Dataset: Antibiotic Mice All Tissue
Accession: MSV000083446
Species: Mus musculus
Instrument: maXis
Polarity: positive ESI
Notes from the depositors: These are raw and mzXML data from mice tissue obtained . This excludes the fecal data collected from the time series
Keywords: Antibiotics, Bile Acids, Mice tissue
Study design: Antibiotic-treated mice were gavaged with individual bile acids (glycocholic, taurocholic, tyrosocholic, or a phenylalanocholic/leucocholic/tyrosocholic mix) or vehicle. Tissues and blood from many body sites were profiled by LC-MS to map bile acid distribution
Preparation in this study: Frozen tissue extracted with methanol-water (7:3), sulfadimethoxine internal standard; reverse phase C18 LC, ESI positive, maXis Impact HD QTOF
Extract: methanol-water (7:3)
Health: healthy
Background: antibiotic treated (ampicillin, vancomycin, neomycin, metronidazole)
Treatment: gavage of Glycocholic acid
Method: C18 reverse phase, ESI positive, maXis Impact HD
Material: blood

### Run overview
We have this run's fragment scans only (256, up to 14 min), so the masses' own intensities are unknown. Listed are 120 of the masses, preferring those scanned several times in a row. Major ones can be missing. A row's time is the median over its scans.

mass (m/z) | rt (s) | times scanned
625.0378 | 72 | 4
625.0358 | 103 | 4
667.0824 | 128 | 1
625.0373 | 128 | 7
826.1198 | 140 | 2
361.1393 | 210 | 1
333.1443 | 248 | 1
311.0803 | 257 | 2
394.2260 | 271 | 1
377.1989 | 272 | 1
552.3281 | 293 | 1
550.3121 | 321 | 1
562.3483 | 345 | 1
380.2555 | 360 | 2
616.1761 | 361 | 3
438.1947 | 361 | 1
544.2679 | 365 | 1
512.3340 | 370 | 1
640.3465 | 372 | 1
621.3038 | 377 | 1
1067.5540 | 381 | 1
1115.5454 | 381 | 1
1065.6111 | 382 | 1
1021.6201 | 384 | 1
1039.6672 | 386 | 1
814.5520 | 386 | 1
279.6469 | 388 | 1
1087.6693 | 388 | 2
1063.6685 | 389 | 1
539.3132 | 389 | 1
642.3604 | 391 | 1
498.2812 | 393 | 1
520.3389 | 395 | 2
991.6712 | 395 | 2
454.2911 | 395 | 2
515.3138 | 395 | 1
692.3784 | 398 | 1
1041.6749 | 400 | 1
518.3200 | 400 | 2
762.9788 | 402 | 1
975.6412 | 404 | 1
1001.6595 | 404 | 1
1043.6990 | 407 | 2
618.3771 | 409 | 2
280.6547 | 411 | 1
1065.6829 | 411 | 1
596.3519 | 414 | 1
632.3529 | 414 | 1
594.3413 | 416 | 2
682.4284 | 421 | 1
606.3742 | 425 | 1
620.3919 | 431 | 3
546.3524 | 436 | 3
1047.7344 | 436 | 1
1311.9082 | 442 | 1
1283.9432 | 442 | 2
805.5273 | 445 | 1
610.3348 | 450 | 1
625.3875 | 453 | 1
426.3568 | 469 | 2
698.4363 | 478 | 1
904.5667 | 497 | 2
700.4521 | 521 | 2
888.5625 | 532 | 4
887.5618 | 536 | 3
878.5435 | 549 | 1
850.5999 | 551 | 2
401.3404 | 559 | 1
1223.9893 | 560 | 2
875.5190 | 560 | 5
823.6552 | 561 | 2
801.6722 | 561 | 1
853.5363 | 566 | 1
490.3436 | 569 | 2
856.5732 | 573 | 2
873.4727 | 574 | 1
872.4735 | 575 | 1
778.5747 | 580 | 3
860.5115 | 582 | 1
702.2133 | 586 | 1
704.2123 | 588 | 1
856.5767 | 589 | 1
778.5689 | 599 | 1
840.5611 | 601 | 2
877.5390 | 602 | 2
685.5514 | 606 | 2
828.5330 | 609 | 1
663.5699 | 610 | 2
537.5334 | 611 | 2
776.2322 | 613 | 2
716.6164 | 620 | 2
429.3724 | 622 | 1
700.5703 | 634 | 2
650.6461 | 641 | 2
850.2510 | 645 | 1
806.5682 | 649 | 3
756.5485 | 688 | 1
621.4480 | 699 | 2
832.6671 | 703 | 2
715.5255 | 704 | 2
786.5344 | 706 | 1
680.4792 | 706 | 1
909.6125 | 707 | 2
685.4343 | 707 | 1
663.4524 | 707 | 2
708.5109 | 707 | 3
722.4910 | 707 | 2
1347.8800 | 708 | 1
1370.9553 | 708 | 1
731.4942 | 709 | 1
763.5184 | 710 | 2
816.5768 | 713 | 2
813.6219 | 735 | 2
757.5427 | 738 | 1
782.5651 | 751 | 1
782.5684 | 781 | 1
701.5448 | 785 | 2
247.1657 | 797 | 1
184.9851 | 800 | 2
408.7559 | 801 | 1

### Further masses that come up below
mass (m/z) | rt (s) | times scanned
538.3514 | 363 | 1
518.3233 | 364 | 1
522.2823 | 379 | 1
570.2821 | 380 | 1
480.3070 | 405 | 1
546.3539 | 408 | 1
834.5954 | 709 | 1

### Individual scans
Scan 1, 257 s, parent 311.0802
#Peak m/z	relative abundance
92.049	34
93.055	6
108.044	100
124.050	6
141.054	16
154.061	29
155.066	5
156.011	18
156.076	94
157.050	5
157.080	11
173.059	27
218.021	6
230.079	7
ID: [M+H]+ of Sulfadimethoxine (C12H14N4O4S); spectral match. COc1cc(NS(=O)(=O)c2ccc(N)cc2)nc(OC)n1 Alternative with the same formula: Sulfadoxine (COc1ncnc(NS(=O)(=O)c2ccc(N)cc2)c1OC).
Peak assignments:
92.049 C6H6N+
108.044 C6H6NO+
124.050 C5H6N3O+
141.054 C7H9O3+
154.061 C6H8N3O2+
156.011 C6H6NO2S+
156.076 C6H10N3O2+
218.021 C6H8N3O4S+ (C6H7N lost)

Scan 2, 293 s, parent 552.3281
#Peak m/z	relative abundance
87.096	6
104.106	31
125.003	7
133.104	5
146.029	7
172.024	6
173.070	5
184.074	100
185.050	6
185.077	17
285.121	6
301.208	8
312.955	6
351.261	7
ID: Tentatively the lipid LPC 18:2;O2 (C26H50NO9P, [M+H]+).
Peak assignments:
104.106 C5H14NO+
172.024 C6H6NO5+

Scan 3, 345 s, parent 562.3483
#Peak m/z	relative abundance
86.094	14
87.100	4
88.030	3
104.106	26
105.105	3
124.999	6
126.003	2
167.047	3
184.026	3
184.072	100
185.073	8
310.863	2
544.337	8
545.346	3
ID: Probably PC 20:2, C28H52NO8P, as [M+H]+.
Peak assignments:
104.106 C5H14NO+
124.999 C2H6O4P+
544.337 C28H51NO7P+ (H2O lost)

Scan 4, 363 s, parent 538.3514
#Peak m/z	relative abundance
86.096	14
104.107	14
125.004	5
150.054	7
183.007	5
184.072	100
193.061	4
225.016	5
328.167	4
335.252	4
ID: Probably LPC 18:1;O, C26H52NO8P, as [M+H]+.
Peak assignments:
86.096 C5H12N+
104.107 C5H14NO+
150.054 C8H8NO2+
193.061 C7H14O4P+

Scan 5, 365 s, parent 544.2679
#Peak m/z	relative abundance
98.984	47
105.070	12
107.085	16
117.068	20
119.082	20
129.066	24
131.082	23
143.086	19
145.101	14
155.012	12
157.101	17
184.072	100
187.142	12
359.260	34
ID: Tentatively the lipid LPS 20:5 (C26H42NO9P, [M+H]+).
Peak assignments:
98.984 H4O4P+
105.070 C8H9+
107.085 C8H11+
143.086 C11H11+
145.101 C11H13+
157.101 C12H13+
359.260 C23H35O3+

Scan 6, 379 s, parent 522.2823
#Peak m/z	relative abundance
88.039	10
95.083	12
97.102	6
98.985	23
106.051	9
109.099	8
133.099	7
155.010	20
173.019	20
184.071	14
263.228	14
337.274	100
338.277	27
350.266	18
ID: Tentatively the lipid LPS 18:2 (C24H44NO9P, [M+H]+).
Peak assignments:
88.039 C3H6NO2+
97.102 C7H13+
98.985 H4O4P+
155.010 C3H8O5P+
173.019 C3H10O6P+
337.274 C21H37O3+
350.266 C21H36NO3+

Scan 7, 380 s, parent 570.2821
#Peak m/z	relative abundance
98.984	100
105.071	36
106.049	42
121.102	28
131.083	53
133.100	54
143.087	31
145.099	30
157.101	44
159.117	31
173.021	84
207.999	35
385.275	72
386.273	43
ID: Tentative: LPS 22:6 (C28H44NO9P, [M+H]+). Double-bond position and branching are not determined.
Peak assignments:
98.984 H4O4P+
105.071 C8H9+
106.049 C3H8NO3+
121.102 C9H13+
133.100 C10H13+
157.101 C12H13+
159.117 C12H15+
173.021 C3H10O6P+
385.275 C25H37O3+

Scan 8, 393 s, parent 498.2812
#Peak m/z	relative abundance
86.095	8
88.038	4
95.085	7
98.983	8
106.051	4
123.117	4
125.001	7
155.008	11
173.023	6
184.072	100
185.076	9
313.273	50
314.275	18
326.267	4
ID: Tentatively the lipid LPS 16:0 (C22H44NO9P, [M+H]+).
Peak assignments:
95.085 C7H11+
98.983 H4O4P+
125.001 C2H6O4P+
313.273 C19H37O3+

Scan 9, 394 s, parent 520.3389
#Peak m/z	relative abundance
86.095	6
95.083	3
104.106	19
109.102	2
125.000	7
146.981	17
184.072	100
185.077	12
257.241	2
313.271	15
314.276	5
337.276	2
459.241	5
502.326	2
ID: Tentatively the lipid LPC 18:2 (C26H50NO7P, [M+H]+).
Peak assignments:
86.095 C5H12N+
104.106 C5H14NO+
125.000 C2H6O4P+
313.271 C19H37O3+

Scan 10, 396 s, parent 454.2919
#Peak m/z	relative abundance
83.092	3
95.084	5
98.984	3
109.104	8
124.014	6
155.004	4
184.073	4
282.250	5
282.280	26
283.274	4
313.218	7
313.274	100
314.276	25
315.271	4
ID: Fragments are those of a lysophosphatidylethanolamine. Mass fits LPE 16:0, C21H44NO7P, as [M+H]+.
Peak assignments:
95.084 C7H11+
282.280 C18H36NO+
313.274 C19H37O3+

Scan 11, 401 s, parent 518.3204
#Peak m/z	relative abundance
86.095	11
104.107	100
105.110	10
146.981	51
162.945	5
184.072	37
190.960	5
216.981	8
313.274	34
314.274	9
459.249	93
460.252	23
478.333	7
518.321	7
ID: C24H50NO7P, [M+Na]+: LPC 16:0 or an isomer (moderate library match).
Peak assignments:
86.095 C5H12N+
104.107 C5H14NO+
146.981 C2H5NaO4P+
313.274 C19H37O3+
459.249 C21H41NaO7P+ (C3H9N lost)
518.321 precursor

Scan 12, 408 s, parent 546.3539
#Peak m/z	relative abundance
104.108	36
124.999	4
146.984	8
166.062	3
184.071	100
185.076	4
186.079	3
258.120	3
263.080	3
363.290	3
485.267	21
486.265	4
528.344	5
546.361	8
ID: Probably LPC 20:3, C28H52NO7P, as [M+H]+.
Peak assignments:
104.108 C5H14NO+
124.999 C2H6O4P+
146.984 C4H4O4P+
528.344 C28H51NO6P+ (H2O lost)

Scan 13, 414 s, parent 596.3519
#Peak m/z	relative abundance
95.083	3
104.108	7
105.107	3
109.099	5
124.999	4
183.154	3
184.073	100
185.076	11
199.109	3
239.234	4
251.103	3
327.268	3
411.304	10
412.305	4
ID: Probably PC 20:1;O2, C28H54NO10P, as [M+H]+.
Peak assignments:
104.108 C5H14NO+
124.999 C2H6O4P+

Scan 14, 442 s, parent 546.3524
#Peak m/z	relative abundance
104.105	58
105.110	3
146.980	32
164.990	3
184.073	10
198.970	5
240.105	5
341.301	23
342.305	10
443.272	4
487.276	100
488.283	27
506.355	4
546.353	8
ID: Lipid LPC 18:0 (C26H54NO7P, [M+Na]+); chains and positions are not fixed.
Peak assignments:
146.980 C2H5NaO4P+
487.276 C23H45NaO7P+ (C3H9N lost)
546.353 precursor

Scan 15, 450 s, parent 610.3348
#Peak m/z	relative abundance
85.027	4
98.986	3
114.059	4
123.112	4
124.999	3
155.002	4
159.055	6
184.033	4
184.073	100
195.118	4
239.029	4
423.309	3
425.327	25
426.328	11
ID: Tentatively the lipid PS 22:1;O (C28H52NO11P, [M+H]+).
Peak assignments:
425.327 C25H45O5+

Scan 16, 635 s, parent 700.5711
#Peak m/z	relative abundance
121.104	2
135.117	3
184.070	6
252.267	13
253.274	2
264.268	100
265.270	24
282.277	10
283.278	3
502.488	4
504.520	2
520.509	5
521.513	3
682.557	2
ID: Fragments are those of a hexosylceramide. Mass fits HexCer 18:1;O2/16:0, C40H77NO8, as [M+H]+.
Peak assignments:
252.267 C17H34N+
264.268 C18H34N+
282.277 C18H36NO+
520.509 C34H66NO2+

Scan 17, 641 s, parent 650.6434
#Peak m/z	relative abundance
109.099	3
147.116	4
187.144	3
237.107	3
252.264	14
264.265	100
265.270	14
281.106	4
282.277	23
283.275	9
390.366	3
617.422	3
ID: Fragments are those of a ceramide. Mass fits Cer 18:1;O2/24:0, C42H83NO3, as [M+H]+.
Peak assignments:
282.277 C18H36NO+

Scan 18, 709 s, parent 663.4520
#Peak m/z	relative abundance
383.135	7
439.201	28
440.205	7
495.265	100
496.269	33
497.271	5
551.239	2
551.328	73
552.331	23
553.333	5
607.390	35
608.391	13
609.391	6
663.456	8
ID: C42H63O4P, seen as [M+H]+. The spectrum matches Tris(2,4-di-tert-butylphenyl)phosphate, CC(C)(C)c1ccc(OP(=O)(Oc2ccc(C(C)(C)C)cc2C(C)(C)C)Oc2ccc(C(C)(C)C)cc2C(C)(C)C)c(C(C)(C)C)c1 (MSI level 2).
Peak assignments:
439.201 C26H32O4P+
495.265 C30H40O4P+
551.328 C34H48O4P+
607.390 C38H56O4P+ (C4H8 lost)
663.456 precursor

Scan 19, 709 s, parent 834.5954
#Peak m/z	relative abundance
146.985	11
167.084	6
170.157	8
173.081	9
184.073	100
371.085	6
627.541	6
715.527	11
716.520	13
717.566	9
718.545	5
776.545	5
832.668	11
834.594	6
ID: Probably PC 40:6, C48H84NO8P, as [M+H]+.
Peak assignments:
146.985 C4H4O4P+
167.084 C13H11+
173.081 C8H13O4+
834.594 precursor

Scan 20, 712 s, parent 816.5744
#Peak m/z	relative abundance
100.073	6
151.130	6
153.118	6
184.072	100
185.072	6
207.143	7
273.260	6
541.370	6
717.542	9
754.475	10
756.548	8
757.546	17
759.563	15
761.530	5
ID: Probably PC 36:3;O2, C44H82NO10P, as [M+H]+.
Peak assignments:
717.542 C40H78O8P+ (C4H5NO2 lost)
756.548 C42H79NO8P+ (C2H4O2 lost)
761.530 C41H78O10P+ (C3H5N lost)

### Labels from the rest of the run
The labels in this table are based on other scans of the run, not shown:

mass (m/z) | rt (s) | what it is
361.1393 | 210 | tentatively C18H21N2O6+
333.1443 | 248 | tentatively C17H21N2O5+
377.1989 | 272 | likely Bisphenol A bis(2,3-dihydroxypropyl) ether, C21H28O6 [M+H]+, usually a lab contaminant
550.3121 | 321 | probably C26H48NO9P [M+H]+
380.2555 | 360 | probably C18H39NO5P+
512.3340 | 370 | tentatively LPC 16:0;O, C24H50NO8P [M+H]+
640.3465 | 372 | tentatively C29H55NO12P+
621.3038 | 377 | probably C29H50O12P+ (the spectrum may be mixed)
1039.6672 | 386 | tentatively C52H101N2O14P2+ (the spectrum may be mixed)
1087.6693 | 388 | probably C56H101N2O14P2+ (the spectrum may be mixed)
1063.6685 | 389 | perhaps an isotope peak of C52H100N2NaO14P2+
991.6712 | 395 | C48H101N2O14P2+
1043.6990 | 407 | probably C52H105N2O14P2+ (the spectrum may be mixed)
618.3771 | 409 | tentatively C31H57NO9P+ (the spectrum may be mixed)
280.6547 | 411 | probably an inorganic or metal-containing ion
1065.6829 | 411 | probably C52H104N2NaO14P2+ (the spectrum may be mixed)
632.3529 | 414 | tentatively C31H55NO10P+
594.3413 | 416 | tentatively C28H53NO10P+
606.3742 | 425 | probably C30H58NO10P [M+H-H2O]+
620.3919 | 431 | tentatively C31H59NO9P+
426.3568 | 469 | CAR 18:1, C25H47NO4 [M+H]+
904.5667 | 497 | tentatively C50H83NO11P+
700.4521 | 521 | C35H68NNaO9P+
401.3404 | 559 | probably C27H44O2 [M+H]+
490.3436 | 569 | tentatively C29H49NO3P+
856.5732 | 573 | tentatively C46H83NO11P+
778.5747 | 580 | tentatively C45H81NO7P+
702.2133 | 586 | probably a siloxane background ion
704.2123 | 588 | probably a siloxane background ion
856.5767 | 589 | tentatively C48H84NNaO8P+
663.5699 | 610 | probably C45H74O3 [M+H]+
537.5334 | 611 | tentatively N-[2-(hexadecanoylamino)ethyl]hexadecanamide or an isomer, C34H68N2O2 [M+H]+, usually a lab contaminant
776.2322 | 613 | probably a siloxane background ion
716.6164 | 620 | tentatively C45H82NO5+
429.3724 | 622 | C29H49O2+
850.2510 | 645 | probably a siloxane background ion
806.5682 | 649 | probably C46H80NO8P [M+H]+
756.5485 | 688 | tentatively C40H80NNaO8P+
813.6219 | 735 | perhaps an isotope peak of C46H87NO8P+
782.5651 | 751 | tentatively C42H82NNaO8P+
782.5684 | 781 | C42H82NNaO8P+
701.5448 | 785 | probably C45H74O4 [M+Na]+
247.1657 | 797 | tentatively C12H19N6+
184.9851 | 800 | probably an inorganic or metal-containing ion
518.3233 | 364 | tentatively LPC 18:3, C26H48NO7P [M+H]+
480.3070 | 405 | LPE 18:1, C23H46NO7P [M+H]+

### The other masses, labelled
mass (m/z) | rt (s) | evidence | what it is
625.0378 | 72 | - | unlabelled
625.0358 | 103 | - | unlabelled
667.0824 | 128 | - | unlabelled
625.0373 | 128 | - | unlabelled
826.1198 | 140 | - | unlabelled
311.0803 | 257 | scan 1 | putatively Sulfadimethoxine or an isomer, C12H14N4O4S [M+H]+, often an added standard
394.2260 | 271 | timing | probably [M+NH4]+ of the molecule that gives 377.1989 (likely Bisphenol A bis(2,3-dihydroxypropyl) ether), usually a lab contaminant
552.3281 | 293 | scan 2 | tentatively LPC 18:2;O2, C26H50NO9P [M+H]+
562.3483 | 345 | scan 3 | likely PC 20:2, C28H52NO8P [M+H]+
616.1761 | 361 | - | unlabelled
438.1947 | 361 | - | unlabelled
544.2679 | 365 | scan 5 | tentatively LPS 20:5, C26H42NO9P [M+H]+
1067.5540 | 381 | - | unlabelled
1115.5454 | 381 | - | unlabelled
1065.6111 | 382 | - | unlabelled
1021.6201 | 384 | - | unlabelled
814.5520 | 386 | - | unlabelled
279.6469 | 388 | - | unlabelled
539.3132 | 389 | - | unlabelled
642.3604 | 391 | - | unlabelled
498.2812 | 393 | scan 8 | tentatively LPS 16:0, C22H44NO9P [M+H]+
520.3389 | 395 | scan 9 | tentatively LPC 18:2, C26H50NO7P [M+H]+
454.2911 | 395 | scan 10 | LPE 16:0, C21H44NO7P [M+H]+
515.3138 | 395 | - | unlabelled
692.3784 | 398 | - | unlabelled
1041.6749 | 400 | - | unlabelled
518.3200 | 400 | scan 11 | tentatively LPC 16:0 or an isomer, C24H50NO7P [M+Na]+
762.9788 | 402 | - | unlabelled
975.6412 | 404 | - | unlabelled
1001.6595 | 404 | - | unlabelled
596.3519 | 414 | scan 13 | likely PC 20:1;O2, C28H54NO10P [M+H]+
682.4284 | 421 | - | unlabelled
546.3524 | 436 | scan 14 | LPC 18:0, C26H54NO7P [M+Na]+
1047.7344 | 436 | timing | probably [2M+H]+ of the molecule that gives 546.3524 (LPC 18:0)
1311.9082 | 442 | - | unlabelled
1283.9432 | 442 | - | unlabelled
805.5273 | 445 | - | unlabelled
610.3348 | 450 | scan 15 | tentatively PS 22:1;O, C28H52NO11P [M+H]+
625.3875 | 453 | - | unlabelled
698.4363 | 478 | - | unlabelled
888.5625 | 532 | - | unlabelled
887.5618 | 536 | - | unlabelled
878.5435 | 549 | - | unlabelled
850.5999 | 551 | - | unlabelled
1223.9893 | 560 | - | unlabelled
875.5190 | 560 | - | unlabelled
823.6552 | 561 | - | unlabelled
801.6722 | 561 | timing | probably [2M+H]+ of the molecule that gives 401.3404 (C27H44O2)
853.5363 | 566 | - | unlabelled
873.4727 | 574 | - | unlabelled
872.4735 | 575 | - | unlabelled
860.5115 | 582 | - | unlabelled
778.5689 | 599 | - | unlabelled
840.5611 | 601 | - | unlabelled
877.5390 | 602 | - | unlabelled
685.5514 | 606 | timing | probably [M+Na]+ of the molecule that gives 663.5699 (C45H74O3)
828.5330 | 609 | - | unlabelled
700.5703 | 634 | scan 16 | HexCer 18:1;O2/16:0, C40H77NO8 [M+H]+
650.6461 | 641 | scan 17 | Cer 18:1;O2/24:0, C42H83NO3 [M+H]+
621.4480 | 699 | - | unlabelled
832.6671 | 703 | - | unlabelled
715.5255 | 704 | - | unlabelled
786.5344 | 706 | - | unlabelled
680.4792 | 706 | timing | probably [M+NH4]+ of the molecule that gives 663.4524 (putatively Tris(2,4-di-tert-butylphenyl)phosphate), usually a lab contaminant
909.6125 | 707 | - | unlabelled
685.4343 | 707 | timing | probably [M+Na]+ of the molecule that gives 663.4524 (putatively Tris(2,4-di-tert-butylphenyl)phosphate), usually a lab contaminant
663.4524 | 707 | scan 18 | putatively Tris(2,4-di-tert-butylphenyl)phosphate, C42H63O4P [M+H]+, usually a lab contaminant
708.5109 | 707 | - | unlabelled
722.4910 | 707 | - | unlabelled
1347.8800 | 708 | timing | probably [2M+Na]+ of the molecule that gives 663.4524 (putatively Tris(2,4-di-tert-butylphenyl)phosphate), usually a lab contaminant
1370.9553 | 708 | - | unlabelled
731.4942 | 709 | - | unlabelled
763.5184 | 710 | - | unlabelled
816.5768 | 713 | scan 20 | likely PC 36:3;O2, C44H82NO10P [M+H]+
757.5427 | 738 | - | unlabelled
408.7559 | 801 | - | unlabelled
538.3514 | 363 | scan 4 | likely LPC 18:1;O, C26H52NO8P [M+H]+
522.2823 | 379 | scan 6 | tentatively LPS 18:2, C24H44NO9P [M+H]+
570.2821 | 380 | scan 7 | tentatively LPS 22:6 or an isomer, C28H44NO9P [M+H]+
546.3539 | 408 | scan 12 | likely LPC 20:3, C28H52NO7P [M+H]+
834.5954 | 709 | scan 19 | likely PC 40:6, C48H84NO8P [M+H]+

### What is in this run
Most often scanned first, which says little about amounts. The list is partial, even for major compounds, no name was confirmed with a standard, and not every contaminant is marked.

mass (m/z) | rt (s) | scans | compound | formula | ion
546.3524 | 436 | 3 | LPC 18:0 | C26H54NO7P | [M+Na]+
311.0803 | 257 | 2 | putatively Sulfadimethoxine or an isomer, often an added standard | C12H14N4O4S | [M+H]+
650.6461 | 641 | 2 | Cer 18:1;O2/24:0 | C42H83NO3 | [M+H]+
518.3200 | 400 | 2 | tentatively LPC 16:0 or an isomer | C24H50NO7P | [M+Na]+
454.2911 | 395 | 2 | LPE 16:0 | C21H44NO7P | [M+H]+
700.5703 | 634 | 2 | HexCer 18:1;O2/16:0 | C40H77NO8 | [M+H]+
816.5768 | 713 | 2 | likely PC 36:3;O2 | C44H82NO10P | [M+H]+
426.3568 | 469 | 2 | CAR 18:1 | C25H47NO4 | [M+H]+
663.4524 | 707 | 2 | putatively Tris(2,4-di-tert-butylphenyl)phosphate, usually a lab contaminant | C42H63O4P | [M+H]+
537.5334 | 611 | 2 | tentatively N-[2-(hexadecanoylamino)ethyl]hexadecanamide or an isomer, usually a lab contaminant | C34H68N2O2 | [M+H]+
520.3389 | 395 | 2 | tentatively LPC 18:2 | C26H50NO7P | [M+H]+
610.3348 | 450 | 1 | tentatively PS 22:1;O | C28H52NO11P | [M+H]+
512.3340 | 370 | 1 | tentatively LPC 16:0;O | C24H50NO8P | [M+H]+
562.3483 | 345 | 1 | likely PC 20:2 | C28H52NO8P | [M+H]+
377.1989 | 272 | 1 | likely Bisphenol A bis(2,3-dihydroxypropyl) ether, usually a lab contaminant | C21H28O6 | [M+H]+
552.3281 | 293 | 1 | tentatively LPC 18:2;O2 | C26H50NO9P | [M+H]+
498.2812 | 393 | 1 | tentatively LPS 16:0 | C22H44NO9P | [M+H]+
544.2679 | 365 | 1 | tentatively LPS 20:5 | C26H42NO9P | [M+H]+
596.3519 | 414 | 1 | likely PC 20:1;O2 | C28H54NO10P | [M+H]+
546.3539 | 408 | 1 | likely LPC 20:3 | C28H52NO7P | [M+H]+
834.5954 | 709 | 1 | likely PC 40:6 | C48H84NO8P | [M+H]+
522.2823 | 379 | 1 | tentatively LPS 18:2 | C24H44NO9P | [M+H]+
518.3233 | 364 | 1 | tentatively LPC 18:3 | C26H48NO7P | [M+H]+
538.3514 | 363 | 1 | likely LPC 18:1;O | C26H52NO8P | [M+H]+
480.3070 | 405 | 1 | LPE 18:1 | C23H46NO7P | [M+H]+
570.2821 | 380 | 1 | tentatively LPS 22:6 or an isomer | C28H44NO9P | [M+H]+